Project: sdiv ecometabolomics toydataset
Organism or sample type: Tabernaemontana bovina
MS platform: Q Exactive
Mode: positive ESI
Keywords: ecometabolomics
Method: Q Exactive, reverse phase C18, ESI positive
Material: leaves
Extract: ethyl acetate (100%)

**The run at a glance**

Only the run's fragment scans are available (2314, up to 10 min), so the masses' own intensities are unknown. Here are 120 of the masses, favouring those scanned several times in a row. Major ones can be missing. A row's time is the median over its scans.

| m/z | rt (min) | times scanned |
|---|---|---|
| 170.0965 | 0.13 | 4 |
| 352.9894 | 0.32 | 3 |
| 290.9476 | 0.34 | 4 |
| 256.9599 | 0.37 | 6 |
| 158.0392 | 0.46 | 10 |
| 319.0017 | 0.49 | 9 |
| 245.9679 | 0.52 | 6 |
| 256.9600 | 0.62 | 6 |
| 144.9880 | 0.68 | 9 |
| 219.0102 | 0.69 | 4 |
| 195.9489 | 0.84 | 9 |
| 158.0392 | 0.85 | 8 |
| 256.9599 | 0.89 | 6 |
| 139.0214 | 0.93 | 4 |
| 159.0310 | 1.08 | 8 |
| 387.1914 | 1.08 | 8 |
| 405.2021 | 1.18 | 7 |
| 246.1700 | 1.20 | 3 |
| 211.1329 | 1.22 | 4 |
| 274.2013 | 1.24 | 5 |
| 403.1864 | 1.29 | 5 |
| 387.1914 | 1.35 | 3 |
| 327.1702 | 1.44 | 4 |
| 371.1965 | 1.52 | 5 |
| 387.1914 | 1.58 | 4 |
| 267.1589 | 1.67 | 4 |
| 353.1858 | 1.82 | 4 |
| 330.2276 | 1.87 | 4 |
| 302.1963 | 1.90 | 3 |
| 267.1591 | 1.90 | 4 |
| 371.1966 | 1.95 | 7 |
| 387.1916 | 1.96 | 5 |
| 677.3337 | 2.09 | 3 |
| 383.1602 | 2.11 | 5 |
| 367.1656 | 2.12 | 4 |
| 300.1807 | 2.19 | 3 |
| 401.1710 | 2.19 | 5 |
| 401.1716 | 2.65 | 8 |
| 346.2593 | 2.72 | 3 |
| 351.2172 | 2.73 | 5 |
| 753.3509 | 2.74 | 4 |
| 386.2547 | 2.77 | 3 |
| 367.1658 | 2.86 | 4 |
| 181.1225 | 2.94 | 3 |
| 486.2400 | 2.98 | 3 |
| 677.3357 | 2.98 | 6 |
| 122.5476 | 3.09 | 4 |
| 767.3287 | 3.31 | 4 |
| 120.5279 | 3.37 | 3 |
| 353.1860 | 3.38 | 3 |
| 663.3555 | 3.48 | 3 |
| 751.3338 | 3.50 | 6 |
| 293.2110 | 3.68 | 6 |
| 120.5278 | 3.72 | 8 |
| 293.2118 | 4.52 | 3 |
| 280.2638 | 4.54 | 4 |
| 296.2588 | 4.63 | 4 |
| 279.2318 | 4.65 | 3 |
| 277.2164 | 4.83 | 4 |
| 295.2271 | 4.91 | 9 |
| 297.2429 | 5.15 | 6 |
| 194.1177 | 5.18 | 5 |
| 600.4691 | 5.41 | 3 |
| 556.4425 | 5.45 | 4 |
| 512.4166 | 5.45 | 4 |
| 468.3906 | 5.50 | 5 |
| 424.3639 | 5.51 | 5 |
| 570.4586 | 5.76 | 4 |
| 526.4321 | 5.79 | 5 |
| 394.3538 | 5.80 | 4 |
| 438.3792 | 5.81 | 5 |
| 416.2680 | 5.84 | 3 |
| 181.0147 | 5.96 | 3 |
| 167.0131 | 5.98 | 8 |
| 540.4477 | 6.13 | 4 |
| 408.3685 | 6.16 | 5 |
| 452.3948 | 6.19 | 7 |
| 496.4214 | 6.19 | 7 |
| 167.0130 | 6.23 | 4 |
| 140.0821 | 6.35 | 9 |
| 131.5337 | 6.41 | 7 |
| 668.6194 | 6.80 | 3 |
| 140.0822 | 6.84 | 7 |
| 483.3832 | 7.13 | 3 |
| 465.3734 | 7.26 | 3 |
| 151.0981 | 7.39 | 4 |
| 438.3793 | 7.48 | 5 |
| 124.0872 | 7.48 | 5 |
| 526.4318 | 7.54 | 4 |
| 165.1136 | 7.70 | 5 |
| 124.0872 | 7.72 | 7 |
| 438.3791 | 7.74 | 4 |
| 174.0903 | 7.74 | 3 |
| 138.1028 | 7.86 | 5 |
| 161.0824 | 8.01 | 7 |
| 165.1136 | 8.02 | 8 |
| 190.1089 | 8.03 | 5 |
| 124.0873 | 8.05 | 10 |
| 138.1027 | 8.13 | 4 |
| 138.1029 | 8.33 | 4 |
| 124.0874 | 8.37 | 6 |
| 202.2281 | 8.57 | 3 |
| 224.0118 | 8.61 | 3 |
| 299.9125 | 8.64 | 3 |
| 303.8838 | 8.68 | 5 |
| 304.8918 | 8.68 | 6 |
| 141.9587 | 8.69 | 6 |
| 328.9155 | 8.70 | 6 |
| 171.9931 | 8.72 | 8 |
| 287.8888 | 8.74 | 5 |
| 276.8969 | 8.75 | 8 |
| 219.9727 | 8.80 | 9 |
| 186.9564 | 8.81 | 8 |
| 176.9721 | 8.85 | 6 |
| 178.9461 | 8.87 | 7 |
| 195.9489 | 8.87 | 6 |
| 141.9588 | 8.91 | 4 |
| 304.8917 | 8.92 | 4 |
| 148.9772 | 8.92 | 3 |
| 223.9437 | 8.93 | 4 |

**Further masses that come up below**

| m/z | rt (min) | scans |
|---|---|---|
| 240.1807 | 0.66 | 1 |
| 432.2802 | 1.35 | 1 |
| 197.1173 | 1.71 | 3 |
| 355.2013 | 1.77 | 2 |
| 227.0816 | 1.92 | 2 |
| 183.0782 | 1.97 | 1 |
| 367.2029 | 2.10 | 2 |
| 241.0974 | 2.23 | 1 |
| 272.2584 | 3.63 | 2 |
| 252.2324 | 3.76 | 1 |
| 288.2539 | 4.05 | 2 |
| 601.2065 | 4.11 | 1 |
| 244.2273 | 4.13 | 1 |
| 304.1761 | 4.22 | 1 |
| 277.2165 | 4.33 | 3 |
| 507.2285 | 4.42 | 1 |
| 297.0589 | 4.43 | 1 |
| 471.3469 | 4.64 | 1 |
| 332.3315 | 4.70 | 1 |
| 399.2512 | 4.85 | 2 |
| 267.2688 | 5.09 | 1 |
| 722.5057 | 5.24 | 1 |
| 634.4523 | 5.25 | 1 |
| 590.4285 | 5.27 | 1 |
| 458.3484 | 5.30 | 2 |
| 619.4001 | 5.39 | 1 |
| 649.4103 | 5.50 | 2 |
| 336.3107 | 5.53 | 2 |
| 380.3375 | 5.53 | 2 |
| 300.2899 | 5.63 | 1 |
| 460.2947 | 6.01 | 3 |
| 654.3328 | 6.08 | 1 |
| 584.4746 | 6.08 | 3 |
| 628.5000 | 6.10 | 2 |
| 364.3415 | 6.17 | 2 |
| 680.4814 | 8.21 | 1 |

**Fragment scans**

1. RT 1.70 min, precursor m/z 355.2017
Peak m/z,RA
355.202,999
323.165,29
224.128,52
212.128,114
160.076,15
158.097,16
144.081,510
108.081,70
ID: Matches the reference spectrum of Yohimbine. Formula C21H26N2O3, ion [M+H]+, structure c12c([nH]c3ccccc13)C1CC3C(CCC(O)C3C(=O)OC)CN1CC2. (Alkaloids and derivatives / Yohimbine alkaloids).
Peak formulas, by exact mass:
  355.202: C21H27N2O3+ (precursor)
  224.128: C12H18NO3+
  212.128: C11H18NO3+
  158.097: C11H12N+
  144.081: C10H10N+

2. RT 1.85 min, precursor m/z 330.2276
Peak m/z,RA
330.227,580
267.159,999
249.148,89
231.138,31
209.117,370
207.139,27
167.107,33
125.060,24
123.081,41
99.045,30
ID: Likely Arteether, CCOC1OC2OC3(C)CCC4C(C)CCC(C1C)C24OO3 (C17H28O5, [M+NH4]+). (p = 0.87).
Peak formulas, by exact mass:
  330.227: C17H32NO5+ (precursor)
  267.159: C15H23O4+ (*C1OC2OC3(C)CCC4C(C)CCC(C1C)C24OO3)
  249.148: C15H21O3+
  123.081: C8H11O+
Structure candidates for C17H28O5 [M+NH4]+, most likely first:
  Arteether, CCOC1OC2OC3(C)CCC4C(C)CCC(C1C)C24OO3 (0.87)
  not listed (0.13)

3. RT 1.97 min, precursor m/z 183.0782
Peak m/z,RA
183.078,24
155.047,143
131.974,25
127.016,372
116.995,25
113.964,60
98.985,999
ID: Best structure, with high confidence: Triethyl phosphate, CCOP(=O)(OCC)OCC (C6H15O4P, [M+H]+). (p = 0.98). Class: Organic phosphoric acids and derivatives.
Peak formulas, by exact mass:
  183.078: C6H16O4P+ (precursor)
  155.047: C4H12O4P+ (loss of C2H4)
  127.016: C2H8O4P+ (loss of C4H8)
  98.985: H4O4P+ (loss of C6H12)
Structure candidates for C6H15O4P [M+H]+, most likely first:
  Triethyl phosphate, CCOP(=O)(OCC)OCC (0.98)
  not listed (0.02)

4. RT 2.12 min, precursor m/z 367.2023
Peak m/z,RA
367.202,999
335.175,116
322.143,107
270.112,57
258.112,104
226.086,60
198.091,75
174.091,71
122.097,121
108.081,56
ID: [M+H]+ of C22H26N2O3; best candidate, uncertain: 16-methoxy-tabersonine, CCC12C=CCN3CCC4(C(=C(C(=O)OC)C1)Nc1cc(OC)ccc14)C32. (p = 0.63).
Peak formulas, by exact mass:
  367.202: C22H27N2O3+ (precursor)
  335.175: C21H23N2O2+ (loss of CH4O)
  322.143: C20H20NO3+ (loss of C2H7N)
  270.112: C16H16NO3+ (loss of C6H11N)
  258.112: C15H16NO3+
  226.086: C14H12NO2+
  198.091: C13H12NO+
  174.091: C11H12NO+
  122.097: C8H12N+
  108.081: C7H10N+
Structure candidates for C22H26N2O3 [M+H]+, most likely first:
  16-methoxy-tabersonine, CCC12C=CCN3CCC4(C(=C(C(=O)OC)C1)Nc1cc(OC)ccc14)C32 (0.63)
  Melodinine N, CCC12C=CCN3CCC4(C(=C(C(=O)OC)C1)Nc1cc(O)c(C)cc14)C32 (0.05)
  not listed (0.32)

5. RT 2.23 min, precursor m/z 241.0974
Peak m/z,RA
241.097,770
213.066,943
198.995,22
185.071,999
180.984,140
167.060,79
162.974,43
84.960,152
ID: [M+H]+ of C14H12N2O2; best candidate, uncertain: CCOC(=O)c1cc2c(cn1)[nH]c1ccccc12. (p = 0.63).
Peak formulas, by exact mass:
  241.097: C14H13N2O2+ (precursor)
  213.066: C12H9N2O2+ (loss of C2H4)
  185.071: C11H9N2O+ (loss of C3H4O)
  167.060: C11H7N2+ (loss of C3H6O2)
Structure candidates for C14H12N2O2 [M+H]+, most likely first:
  CCOC(=O)c1cc2c(cn1)[nH]c1ccccc12 (0.63)
  1-Ethoxycarbonyl-beta-carboline, CCOC(=O)c1nccc2c1[nH]c1ccccc12 (0.19)
  not listed (0.18)

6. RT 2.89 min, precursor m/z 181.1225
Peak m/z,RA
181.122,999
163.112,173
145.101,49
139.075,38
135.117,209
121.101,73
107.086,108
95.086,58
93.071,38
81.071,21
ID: Dihydroactinidiolide, C11H16O2, [M+H]+, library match (level 2). SMILES CC1(C)CCCC2(C)OC(=O)C=C12.
Peak formulas, by exact mass:
  181.122: C11H17O2+ (precursor)
  163.112: C11H15O+ (loss of H2O)
  145.101: C11H13+ (loss of 2 H2O)
  139.075: C8H11O2+ (loss of C3H6)
  135.117: C10H15+ (loss of CH2O2)
  121.101: C9H13+ (loss of C2H4O2)
  107.086: C8H11+ (loss of C3H6O2)
  95.086: C7H11+ (loss of C4H6O2)
  93.071: C7H9+ (loss of C4H8O2)
  81.071: C6H9+

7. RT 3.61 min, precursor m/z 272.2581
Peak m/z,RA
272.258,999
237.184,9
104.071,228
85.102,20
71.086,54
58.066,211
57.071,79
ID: [M+H]+ of C16H33NO2; probably 2-(Dodecyldimethylammonio)acetate, CCCCCCCCCCCC[N+](C)(C)CC(=O)[O-] or a near isomer. (p = 0.82). Class: Carboxylic acids and derivatives.
Peak formulas, by exact mass:
  272.258: C16H34NO2+ (precursor)
  104.071: C4H10NO2+
  85.102: C6H13+
  71.086: C5H11+
  58.066: C3H8N+
  57.071: C4H9+

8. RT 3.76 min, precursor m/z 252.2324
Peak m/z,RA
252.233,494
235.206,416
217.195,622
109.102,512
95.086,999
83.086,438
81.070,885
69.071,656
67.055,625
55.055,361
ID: A weak lead: FA 16:2 amide, C16H29NO, [M+H]+. (p = 0.54).
Peak formulas, by exact mass:
  252.233: C16H30NO+ (precursor)
  235.206: C16H27O+ (loss of NH3)
  217.195: C16H25+ (loss of H2O + NH3)
  109.102: C8H13+
  95.086: C7H11+
  83.086: C6H11+
  81.070: C6H9+
  69.071: C5H9+
  67.055: C5H7+
  55.055: C4H7+

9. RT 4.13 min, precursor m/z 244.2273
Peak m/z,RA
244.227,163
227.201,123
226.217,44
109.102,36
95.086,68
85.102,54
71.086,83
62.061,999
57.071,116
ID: N-lauroylethanolamine, C14H29NO2, [M+H]+, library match (level 2). SMILES CCCCCCCCCCCC(=O)NCCO Chain, branch and double-bond positions are not determined. Class: Organic nitrogen compounds / Organonitrogen compounds.
Peak formulas, by exact mass:
  244.227: C14H30NO2+ (precursor)
  227.201: C14H27O2+ (loss of NH3)
  226.217: C14H28NO+ (loss of H2O)
  109.102: C8H13+
  95.086: C7H11+
  71.086: C5H11+
  62.061: C2H8NO+
  57.071: C4H9+

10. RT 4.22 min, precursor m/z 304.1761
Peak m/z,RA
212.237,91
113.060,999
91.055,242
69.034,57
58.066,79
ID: Likely C=C(C)C(=O)OCCOCCOCCOC(=O)C(=C)C (C14H22O6, [M+NH4]+). (p = 0.75). Class: Carboxylic acids and derivatives.
Peak formulas, by exact mass:
  113.060: C6H9O2+ (*CCOC(=O)C(=C)C)
  91.055: C7H7+
  69.034: C4H5O+ (*C(=O)C(=C)C)
Structure candidates for C14H22O6 [M+NH4]+, most likely first:
  C=C(C)C(=O)OCCOCCOCCOC(=O)C(=C)C (0.75)
  not listed (0.25)

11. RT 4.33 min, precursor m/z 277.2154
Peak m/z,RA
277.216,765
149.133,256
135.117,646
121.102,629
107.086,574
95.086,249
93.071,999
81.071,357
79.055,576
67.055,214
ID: Lipid FA 18:3;O (C18H30O3, [M+H-H2O]+), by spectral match. Compound class: fatty acid.
Peak formulas, by exact mass:
  277.216: C18H29O2+ (precursor)
  149.133: C11H17+
  135.117: C10H15+
  121.102: C9H13+
  107.086: C8H11+
  95.086: C7H11+
  93.071: C7H9+
  81.071: C6H9+
  79.055: C6H7+
  67.055: C5H7+

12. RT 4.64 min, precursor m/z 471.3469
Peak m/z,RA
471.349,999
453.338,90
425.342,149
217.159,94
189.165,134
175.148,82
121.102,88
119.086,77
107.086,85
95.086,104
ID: Likely enoxolone, CC1(C(=O)O)CCC2(C)CCC3(C)C(=CC(=O)C4C5(C)CCC(O)C(C)(C)C5CCC43C)C2C1 (C30H46O4, [M+H]+). (p = 0.86).
Peak formulas, by exact mass:
  471.349: C30H47O4+ (precursor)
  453.338: C30H45O3+ (loss of H2O)
  425.342: C29H45O2+ (loss of CH2O2)
  217.159: C15H21O+
  189.165: C14H21+
  175.148: C13H19+
  121.102: C9H13+
  119.086: C9H11+
  107.086: C8H11+
  95.086: C7H11+
Structure candidates for C30H46O4 [M+H]+, most likely first:
  enoxolone, CC1(C(=O)O)CCC2(C)CCC3(C)C(=CC(=O)C4C5(C)CCC(O)C(C)(C)C5CCC43C)C2C1 (0.86)
  not listed (0.14)

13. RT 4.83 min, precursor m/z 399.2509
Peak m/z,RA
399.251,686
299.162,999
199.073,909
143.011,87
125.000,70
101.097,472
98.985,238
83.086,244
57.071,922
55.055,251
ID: Level 2: Tri(butoxyethyl)phosphate | C18H39O7P | [M+H]+ | CCCCOCCOP(=O)(OCCOCCCC)OCCOCCCC. Class: Organic phosphoric acids and derivatives.
Peak formulas, by exact mass:
  399.251: C18H40O7P+ (precursor)
  299.162: C12H28O6P+
  199.073: C6H16O5P+
  143.011: C2H8O5P+
  125.000: C2H6O4P+
  101.097: C6H13O+
  98.985: H4O4P+
  83.086: C6H11+
  57.071: C4H9+
  55.055: C4H7+

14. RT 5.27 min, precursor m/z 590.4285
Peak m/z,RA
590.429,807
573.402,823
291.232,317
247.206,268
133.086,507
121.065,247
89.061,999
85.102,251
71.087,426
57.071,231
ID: [M+NH4]+ of C31H56O9; a weak lead is CCCCCCCCCc1ccc(OCCOCCOCCOCCOCCOCCOCCOCCO)cc1 or something close to it. (p = 0.53). Class: Phenol ethers.
Peak formulas, by exact mass:
  590.429: C31H60NO9+ (precursor)
  573.402: C31H57O9+ (loss of NH3)
  291.232: C19H31O2+
  247.206: C17H27O+
  121.065: C8H9O+
  85.102: C6H13+
  71.087: C5H11+
  57.071: C4H9+
Structure candidates for C31H56O9 [M+NH4]+, most likely first:
  CCCCCCCCCc1ccc(OCCOCCOCCOCCOCCOCCOCCOCCO)cc1 (0.42)
  CCCCCCC(C)(C)c1ccc(OCCOCCOCCOCCOCCOCCOCCOCCO)cc1 (0.07)
  CCC(C)CCC(CC)c1ccc(OCCOCCOCCOCCOCCOCCOCCOCCO)cc1 (0.03)
  not listed (0.48)

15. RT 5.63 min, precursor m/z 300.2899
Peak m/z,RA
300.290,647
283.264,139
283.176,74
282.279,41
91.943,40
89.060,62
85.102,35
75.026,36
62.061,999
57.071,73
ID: [M+H]+, C18H37NO2, CCCCCCCCCCCCCCCC(=O)NCCO, Palmitoylethanolamide [level 2] Branching and double-bond position are not determined by this spectrum. Class: Organic acids and derivatives / Carboximidic acids and derivatives.
Peak formulas, by exact mass:
  300.290: C18H38NO2+ (precursor)
  283.264: C18H35O2+ (loss of NH3)
  282.279: C18H36NO+ (loss of H2O)
  85.102: C6H13+
  62.061: C2H8NO+
  57.071: C4H9+

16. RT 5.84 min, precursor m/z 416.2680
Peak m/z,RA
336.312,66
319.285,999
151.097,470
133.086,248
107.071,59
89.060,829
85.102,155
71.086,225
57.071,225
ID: [M+NH4]+ of C18H38O7S; a weak lead is 2-[2-(2-dodecoxyethoxy)ethoxy]ethyl hydrogen sulfate, CCCCCCCCCCCCOCCOCCOCCOS(=O)(=O)O or something close to it. (p = 0.68). Class: Organic sulfuric acids and derivatives.
Peak formulas, by exact mass:
  319.285: C18H39O4+ (loss of H3NO3S)
  151.097: C6H15O4+
  133.086: C6H13O3+
  107.071: C4H11O3+
  89.060: C4H9O2+
  85.102: C6H13+
  71.086: C5H11+
  57.071: C4H9+

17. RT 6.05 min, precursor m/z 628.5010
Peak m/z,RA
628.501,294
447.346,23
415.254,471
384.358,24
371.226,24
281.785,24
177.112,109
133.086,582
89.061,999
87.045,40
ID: [M+NH4]+ of C32H66O10; a weak lead is CCCCCCCCCCCCCCOCCOCCOCCOCCOCCOCCOCCOCCOCCO or something close to it. (p = 0.65). Class: Organooxygen compounds.
Peak formulas, by exact mass:
  628.501: C32H70NO10+ (precursor)
  415.254: C18H39O10+
  177.112: C8H17O4+
  133.086: C6H13O3+
  89.061: C4H9O2+
  87.045: C4H7O2+

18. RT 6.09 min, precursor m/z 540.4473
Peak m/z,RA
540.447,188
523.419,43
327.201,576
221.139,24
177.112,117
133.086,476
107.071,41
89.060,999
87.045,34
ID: [M+NH4]+ of C28H58O8; a weak lead is CCCCCCCCCCCCCCOCCOCCOCCOCCOCCOCCOCCO or something close to it. (p = 0.61). Class: Organooxygen compounds.
Peak formulas, by exact mass:
  540.447: C28H62NO8+ (precursor)
  327.201: C14H31O8+
  107.071: C4H11O3+

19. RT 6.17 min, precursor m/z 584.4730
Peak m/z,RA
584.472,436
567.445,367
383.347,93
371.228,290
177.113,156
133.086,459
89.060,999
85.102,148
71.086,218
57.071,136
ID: [M+NH4]+ of C30H62O9; probably CCCCCCCCCCCCCCOCCOCCOCCOCCOCCOCCOCCOCCO or a near isomer. (p = 0.71). Class: Organooxygen compounds.
Peak formulas, by exact mass:
  584.472: C30H66NO9+ (precursor)
  371.228: C16H35O9+
  177.113: C8H17O4+
  133.086: C6H13O3+
  89.060: C4H9O2+
  85.102: C6H13+
  71.086: C5H11+
  57.071: C4H9+

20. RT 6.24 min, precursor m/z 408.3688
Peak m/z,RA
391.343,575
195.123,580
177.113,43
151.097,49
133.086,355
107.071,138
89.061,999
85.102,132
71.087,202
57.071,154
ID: [M+NH4]+ of C22H46O5; a weak lead is 2-[2-[2-(2-tetradecoxyethoxy)ethoxy]ethoxy]ethanol, CCCCCCCCCCCCCCOCCOCCOCCOCCO or something close to it. (p = 0.69). Class: Organooxygen compounds.
Peak formulas, by exact mass:
  391.343: C22H47O5+ (loss of NH3)
  195.123: C8H19O5+
  151.097: C6H15O4+
  107.071: C4H11O3+
  85.102: C6H13+
  71.087: C5H11+
  57.071: C4H9+

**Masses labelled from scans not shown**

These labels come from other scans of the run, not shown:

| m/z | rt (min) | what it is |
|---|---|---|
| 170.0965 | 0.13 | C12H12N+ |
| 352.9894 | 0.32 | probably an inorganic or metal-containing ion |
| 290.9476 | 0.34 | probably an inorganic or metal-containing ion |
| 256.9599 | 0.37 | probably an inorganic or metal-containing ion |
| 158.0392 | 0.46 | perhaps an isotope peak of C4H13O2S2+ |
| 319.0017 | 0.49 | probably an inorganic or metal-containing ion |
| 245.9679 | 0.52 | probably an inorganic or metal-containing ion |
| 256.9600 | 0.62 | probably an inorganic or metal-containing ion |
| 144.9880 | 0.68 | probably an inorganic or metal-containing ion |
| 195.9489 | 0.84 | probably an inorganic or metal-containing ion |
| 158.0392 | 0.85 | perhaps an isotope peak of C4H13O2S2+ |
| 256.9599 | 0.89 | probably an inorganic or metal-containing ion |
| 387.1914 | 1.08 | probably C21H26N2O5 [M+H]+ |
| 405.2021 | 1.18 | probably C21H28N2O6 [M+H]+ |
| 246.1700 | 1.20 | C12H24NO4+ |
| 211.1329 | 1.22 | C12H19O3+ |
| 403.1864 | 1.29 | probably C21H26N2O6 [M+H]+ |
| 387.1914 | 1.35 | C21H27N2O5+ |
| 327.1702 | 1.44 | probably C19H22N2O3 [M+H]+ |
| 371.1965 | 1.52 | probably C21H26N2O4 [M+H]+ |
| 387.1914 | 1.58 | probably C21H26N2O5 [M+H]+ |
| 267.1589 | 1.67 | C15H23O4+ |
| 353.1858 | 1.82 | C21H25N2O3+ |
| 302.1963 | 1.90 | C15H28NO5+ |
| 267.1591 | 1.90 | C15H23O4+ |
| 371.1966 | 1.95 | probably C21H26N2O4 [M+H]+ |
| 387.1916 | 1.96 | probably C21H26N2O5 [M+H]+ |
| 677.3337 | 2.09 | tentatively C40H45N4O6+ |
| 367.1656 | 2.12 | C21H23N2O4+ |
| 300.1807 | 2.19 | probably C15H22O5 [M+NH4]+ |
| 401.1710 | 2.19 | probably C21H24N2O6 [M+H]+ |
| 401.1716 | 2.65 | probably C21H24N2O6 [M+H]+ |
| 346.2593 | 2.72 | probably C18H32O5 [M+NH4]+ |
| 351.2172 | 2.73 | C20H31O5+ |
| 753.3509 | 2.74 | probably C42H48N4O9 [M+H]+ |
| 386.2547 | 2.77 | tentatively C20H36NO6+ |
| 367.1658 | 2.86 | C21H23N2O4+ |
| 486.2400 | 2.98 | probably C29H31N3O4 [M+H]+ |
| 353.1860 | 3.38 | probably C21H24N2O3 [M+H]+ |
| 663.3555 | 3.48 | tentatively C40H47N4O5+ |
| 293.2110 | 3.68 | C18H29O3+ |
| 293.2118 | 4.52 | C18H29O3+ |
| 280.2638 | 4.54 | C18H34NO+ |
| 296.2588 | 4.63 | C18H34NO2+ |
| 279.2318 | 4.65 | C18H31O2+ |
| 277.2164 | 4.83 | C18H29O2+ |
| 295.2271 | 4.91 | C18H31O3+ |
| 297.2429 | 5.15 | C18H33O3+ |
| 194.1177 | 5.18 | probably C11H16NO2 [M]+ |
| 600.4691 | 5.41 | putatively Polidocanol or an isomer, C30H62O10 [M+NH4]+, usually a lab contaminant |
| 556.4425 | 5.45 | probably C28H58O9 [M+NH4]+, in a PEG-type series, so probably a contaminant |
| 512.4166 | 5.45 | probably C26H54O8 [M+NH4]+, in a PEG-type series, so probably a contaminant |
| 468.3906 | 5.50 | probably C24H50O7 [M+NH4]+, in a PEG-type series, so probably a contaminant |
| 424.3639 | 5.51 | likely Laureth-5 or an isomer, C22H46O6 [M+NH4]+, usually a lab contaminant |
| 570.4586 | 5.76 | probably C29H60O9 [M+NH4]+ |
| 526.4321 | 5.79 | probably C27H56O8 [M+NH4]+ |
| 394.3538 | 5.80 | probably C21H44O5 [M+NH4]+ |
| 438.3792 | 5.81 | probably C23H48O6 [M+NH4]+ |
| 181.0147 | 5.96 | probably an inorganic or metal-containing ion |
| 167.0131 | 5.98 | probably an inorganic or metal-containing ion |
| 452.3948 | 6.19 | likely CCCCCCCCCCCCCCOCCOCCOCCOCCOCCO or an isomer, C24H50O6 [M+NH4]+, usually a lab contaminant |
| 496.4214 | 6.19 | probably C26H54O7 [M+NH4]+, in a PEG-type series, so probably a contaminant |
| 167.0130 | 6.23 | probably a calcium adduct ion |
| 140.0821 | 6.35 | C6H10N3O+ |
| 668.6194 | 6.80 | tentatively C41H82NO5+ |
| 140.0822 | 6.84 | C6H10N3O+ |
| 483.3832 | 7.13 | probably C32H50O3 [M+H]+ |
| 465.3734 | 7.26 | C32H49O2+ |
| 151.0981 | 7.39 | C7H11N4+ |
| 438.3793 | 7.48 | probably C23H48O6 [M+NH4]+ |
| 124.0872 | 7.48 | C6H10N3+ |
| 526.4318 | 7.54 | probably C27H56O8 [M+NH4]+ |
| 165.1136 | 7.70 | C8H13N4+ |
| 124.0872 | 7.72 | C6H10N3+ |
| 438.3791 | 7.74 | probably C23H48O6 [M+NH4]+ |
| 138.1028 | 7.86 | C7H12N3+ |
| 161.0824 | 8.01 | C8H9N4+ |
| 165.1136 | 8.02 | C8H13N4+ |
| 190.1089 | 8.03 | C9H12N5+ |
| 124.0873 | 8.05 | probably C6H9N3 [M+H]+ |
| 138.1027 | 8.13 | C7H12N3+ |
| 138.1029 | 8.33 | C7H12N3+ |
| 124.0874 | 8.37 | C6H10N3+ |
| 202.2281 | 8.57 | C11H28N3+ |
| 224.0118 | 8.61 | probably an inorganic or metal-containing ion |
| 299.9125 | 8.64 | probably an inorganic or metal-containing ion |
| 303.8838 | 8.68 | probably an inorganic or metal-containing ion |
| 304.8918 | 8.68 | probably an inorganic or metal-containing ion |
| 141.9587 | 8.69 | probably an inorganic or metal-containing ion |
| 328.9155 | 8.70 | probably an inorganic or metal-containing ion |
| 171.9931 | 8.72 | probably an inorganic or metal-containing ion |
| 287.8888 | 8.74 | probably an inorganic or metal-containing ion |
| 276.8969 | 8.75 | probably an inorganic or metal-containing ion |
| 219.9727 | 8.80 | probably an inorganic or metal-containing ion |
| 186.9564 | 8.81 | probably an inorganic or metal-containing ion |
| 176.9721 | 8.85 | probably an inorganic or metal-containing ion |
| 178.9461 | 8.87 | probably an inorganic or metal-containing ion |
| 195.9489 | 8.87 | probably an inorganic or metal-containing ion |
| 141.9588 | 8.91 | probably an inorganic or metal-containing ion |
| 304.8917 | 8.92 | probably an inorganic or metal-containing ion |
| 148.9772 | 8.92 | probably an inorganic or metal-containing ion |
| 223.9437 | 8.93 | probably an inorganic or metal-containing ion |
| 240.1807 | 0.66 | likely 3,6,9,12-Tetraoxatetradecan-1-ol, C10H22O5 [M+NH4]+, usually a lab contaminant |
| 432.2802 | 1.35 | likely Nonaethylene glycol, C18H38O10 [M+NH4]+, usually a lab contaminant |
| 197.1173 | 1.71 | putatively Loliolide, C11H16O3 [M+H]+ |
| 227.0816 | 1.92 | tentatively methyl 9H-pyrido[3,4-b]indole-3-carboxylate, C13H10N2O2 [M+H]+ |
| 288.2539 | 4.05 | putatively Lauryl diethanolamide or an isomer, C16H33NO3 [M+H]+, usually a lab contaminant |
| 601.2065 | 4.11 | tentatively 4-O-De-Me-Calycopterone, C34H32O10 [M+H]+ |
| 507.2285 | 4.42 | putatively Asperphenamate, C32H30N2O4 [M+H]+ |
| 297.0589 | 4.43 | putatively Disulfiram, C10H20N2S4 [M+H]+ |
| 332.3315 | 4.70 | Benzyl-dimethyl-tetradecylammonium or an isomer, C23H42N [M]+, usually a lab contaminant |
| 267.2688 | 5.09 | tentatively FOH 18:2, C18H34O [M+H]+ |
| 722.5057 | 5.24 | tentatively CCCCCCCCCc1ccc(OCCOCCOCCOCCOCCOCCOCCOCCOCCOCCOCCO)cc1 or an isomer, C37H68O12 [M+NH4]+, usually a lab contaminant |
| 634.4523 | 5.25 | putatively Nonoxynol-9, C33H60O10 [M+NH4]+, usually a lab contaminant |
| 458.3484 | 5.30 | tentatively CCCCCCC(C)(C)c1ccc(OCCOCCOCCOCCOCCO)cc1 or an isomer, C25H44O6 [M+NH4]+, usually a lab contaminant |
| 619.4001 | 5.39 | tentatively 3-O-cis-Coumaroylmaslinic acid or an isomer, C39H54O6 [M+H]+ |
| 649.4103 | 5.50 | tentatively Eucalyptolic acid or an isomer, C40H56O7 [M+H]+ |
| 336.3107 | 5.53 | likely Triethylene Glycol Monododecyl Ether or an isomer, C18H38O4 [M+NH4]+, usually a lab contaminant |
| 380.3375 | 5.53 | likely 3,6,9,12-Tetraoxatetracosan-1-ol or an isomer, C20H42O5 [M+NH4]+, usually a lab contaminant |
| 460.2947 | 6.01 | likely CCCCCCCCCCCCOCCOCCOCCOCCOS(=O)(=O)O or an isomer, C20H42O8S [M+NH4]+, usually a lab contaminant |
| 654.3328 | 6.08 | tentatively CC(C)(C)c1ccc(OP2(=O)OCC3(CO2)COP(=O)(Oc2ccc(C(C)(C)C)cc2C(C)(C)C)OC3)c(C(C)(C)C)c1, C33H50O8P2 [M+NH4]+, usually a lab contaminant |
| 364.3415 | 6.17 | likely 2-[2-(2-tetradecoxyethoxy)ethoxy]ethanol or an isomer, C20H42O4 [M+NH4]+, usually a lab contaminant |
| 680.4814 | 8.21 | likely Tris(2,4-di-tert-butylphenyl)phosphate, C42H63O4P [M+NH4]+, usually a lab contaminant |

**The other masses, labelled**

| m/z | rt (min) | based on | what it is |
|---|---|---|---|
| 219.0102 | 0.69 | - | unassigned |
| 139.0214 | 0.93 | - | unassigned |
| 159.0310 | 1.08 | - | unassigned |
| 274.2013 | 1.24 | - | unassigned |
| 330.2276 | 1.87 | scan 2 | likely Arteether, C17H28O5 [M+NH4]+ |
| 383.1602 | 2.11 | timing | probably [M+H-H2O]+ of the molecule that gives 401.1710 (C21H24N2O6) |
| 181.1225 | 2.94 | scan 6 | putatively Dihydroactinidiolide, C11H16O2 [M+H]+ |
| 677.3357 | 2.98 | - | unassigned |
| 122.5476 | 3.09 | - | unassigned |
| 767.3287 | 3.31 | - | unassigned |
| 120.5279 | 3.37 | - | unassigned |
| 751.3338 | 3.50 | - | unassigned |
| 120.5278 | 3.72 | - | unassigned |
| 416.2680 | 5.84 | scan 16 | tentatively 2-[2-(2-dodecoxyethoxy)ethoxy]ethyl hydrogen sulfate or an isomer, C18H38O7S [M+NH4]+, usually a lab contaminant |
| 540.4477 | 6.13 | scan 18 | tentatively CCCCCCCCCCCCCCOCCOCCOCCOCCOCCOCCOCCO or an isomer, C28H58O8 [M+NH4]+, usually a lab contaminant |
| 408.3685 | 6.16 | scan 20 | tentatively 2-[2-[2-(2-tetradecoxyethoxy)ethoxy]ethoxy]ethanol or an isomer, C22H46O5 [M+NH4]+, usually a lab contaminant |
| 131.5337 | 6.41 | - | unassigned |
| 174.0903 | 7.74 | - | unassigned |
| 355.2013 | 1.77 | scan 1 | putatively Yohimbine, C21H26N2O3 [M+H]+ |
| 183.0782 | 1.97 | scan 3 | Triethyl phosphate, C6H15O4P [M+H]+, usually a lab contaminant |
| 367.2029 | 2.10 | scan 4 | tentatively 16-methoxy-tabersonine, C22H26N2O3 [M+H]+ |
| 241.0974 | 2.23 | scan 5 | tentatively CCOC(=O)c1cc2c(cn1)[nH]c1ccccc12, C14H12N2O2 [M+H]+ |
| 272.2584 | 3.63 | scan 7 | likely 2-(Dodecyldimethylammonio)acetate or an isomer, C16H33NO2 [M+H]+, usually a lab contaminant |
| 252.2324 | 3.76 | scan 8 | tentatively FA 16:2 amide, C16H29NO [M+H]+ |
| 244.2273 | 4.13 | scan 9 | putatively N-lauroylethanolamine or an isomer, C14H29NO2 [M+H]+ |
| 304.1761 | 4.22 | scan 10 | likely C=C(C)C(=O)OCCOCCOCCOC(=O)C(=C)C, C14H22O6 [M+NH4]+, usually a lab contaminant |
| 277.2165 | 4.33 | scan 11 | putatively FA 18:3;O, C18H30O3 [M+H-H2O]+ |
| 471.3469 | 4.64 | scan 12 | likely enoxolone, C30H46O4 [M+H]+ |
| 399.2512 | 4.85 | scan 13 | putatively Tri(butoxyethyl)phosphate, C18H39O7P [M+H]+, usually a lab contaminant |
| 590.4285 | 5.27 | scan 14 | tentatively CCCCCCCCCc1ccc(OCCOCCOCCOCCOCCOCCOCCOCCO)cc1 or an isomer, C31H56O9 [M+NH4]+, usually a lab contaminant |
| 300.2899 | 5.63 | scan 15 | putatively Palmitoylethanolamide or an isomer, C18H37NO2 [M+H]+ |
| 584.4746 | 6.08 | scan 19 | likely CCCCCCCCCCCCCCOCCOCCOCCOCCOCCOCCOCCOCCO or an isomer, C30H62O9 [M+NH4]+, usually a lab contaminant |
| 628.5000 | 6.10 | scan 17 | tentatively CCCCCCCCCCCCCCOCCOCCOCCOCCOCCOCCOCCOCCOCCO or an isomer, C32H66O10 [M+NH4]+, usually a lab contaminant |

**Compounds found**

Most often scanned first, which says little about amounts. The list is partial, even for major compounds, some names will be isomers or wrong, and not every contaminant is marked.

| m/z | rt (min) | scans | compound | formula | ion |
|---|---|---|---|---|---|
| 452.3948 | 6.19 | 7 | likely CCCCCCCCCCCCCCOCCOCCOCCOCCOCCO or an isomer, usually a lab contaminant | C24H50O6 | [M+NH4]+ |
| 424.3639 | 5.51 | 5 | likely Laureth-5 or an isomer, usually a lab contaminant | C22H46O6 | [M+NH4]+ |
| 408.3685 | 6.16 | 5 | tentatively 2-[2-[2-(2-tetradecoxyethoxy)ethoxy]ethoxy]ethanol or an isomer, usually a lab contaminant | C22H46O5 | [M+NH4]+ |
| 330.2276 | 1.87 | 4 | likely Arteether | C17H28O5 | [M+NH4]+ |
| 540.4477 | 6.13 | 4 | tentatively CCCCCCCCCCCCCCOCCOCCOCCOCCOCCOCCOCCO or an isomer, usually a lab contaminant | C28H58O8 | [M+NH4]+ |
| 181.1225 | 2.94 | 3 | putatively Dihydroactinidiolide | C11H16O2 | [M+H]+ |
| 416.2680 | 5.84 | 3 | tentatively 2-[2-(2-dodecoxyethoxy)ethoxy]ethyl hydrogen sulfate or an isomer, usually a lab contaminant | C18H38O7S | [M+NH4]+ |
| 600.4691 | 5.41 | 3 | putatively Polidocanol or an isomer, usually a lab contaminant | C30H62O10 | [M+NH4]+ |
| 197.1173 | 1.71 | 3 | putatively Loliolide | C11H16O3 | [M+H]+ |
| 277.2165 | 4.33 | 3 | putatively FA 18:3;O | C18H30O3 | [M+H-H2O]+ |
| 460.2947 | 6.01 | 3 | likely CCCCCCCCCCCCOCCOCCOCCOCCOS(=O)(=O)O or an isomer, usually a lab contaminant | C20H42O8S | [M+NH4]+ |
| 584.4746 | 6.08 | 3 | likely CCCCCCCCCCCCCCOCCOCCOCCOCCOCCOCCOCCOCCO or an isomer, usually a lab contaminant | C30H62O9 | [M+NH4]+ |
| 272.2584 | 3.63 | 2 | likely 2-(Dodecyldimethylammonio)acetate or an isomer, usually a lab contaminant | C16H33NO2 | [M+H]+ |
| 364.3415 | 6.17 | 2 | likely 2-[2-(2-tetradecoxyethoxy)ethoxy]ethanol or an isomer, usually a lab contaminant | C20H42O4 | [M+NH4]+ |
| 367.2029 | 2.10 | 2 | tentatively 16-methoxy-tabersonine | C22H26N2O3 | [M+H]+ |
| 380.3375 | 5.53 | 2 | likely 3,6,9,12-Tetraoxatetracosan-1-ol or an isomer, usually a lab contaminant | C20H42O5 | [M+NH4]+ |
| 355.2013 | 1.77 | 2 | putatively Yohimbine | C21H26N2O3 | [M+H]+ |
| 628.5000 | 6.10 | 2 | tentatively CCCCCCCCCCCCCCOCCOCCOCCOCCOCCOCCOCCOCCOCCO or an isomer, usually a lab contaminant | C32H66O10 | [M+NH4]+ |
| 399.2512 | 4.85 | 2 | putatively Tri(butoxyethyl)phosphate, usually a lab contaminant | C18H39O7P | [M+H]+ |
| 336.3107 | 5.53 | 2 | likely Triethylene Glycol Monododecyl Ether or an isomer, usually a lab contaminant | C18H38O4 | [M+NH4]+ |
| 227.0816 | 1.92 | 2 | tentatively methyl 9H-pyrido[3,4-b]indole-3-carboxylate | C13H10N2O2 | [M+H]+ |
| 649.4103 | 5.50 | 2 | tentatively Eucalyptolic acid or an isomer | C40H56O7 | [M+H]+ |
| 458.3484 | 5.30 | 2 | tentatively CCCCCCC(C)(C)c1ccc(OCCOCCOCCOCCOCCO)cc1 or an isomer, usually a lab contaminant | C25H44O6 | [M+NH4]+ |
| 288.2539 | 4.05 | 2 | putatively Lauryl diethanolamide or an isomer, usually a lab contaminant | C16H33NO3 | [M+H]+ |
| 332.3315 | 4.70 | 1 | Benzyl-dimethyl-tetradecylammonium or an isomer, usually a lab contaminant | C23H42N | [M]+ |
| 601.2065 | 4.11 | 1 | tentatively 4-O-De-Me-Calycopterone | C34H32O10 | [M+H]+ |
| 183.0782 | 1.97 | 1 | Triethyl phosphate, usually a lab contaminant | C6H15O4P | [M+H]+ |
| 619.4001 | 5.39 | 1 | tentatively 3-O-cis-Coumaroylmaslinic acid or an isomer | C39H54O6 | [M+H]+ |
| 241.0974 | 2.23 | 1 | tentatively CCOC(=O)c1cc2c(cn1)[nH]c1ccccc12 | C14H12N2O2 | [M+H]+ |
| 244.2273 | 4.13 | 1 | putatively N-lauroylethanolamine or an isomer | C14H29NO2 | [M+H]+ |
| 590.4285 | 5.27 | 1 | tentatively CCCCCCCCCc1ccc(OCCOCCOCCOCCOCCOCCOCCOCCO)cc1 or an isomer, usually a lab contaminant | C31H56O9 | [M+NH4]+ |
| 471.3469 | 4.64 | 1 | likely enoxolone | C30H46O4 | [M+H]+ |
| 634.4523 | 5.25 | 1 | putatively Nonoxynol-9, usually a lab contaminant | C33H60O10 | [M+NH4]+ |
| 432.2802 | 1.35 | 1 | likely Nonaethylene glycol, usually a lab contaminant | C18H38O10 | [M+NH4]+ |
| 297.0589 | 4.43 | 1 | putatively Disulfiram | C10H20N2S4 | [M+H]+ |
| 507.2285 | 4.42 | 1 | putatively Asperphenamate | C32H30N2O4 | [M+H]+ |
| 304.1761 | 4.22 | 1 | likely C=C(C)C(=O)OCCOCCOCCOC(=O)C(=C)C, usually a lab contaminant | C14H22O6 | [M+NH4]+ |
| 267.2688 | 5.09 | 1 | tentatively FOH 18:2 | C18H34O | [M+H]+ |
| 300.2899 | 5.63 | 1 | putatively Palmitoylethanolamide or an isomer | C18H37NO2 | [M+H]+ |
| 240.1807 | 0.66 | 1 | likely 3,6,9,12-Tetraoxatetradecan-1-ol, usually a lab contaminant | C10H22O5 | [M+NH4]+ |
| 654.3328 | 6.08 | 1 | tentatively CC(C)(C)c1ccc(OP2(=O)OCC3(CO2)COP(=O)(Oc2ccc(C(C)(C)C)cc2C(C)(C)C)OC3)c(C(C)(C)C)c1, usually a lab contaminant | C33H50O8P2 | [M+NH4]+ |
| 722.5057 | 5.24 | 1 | tentatively CCCCCCCCCc1ccc(OCCOCCOCCOCCOCCOCCOCCOCCOCCOCCOCCO)cc1 or an isomer, usually a lab contaminant | C37H68O12 | [M+NH4]+ |
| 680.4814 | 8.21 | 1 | likely Tris(2,4-di-tert-butylphenyl)phosphate, usually a lab contaminant | C42H63O4P | [M+NH4]+ |
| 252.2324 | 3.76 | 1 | tentatively FA 16:2 amide | C16H29NO | [M+H]+ |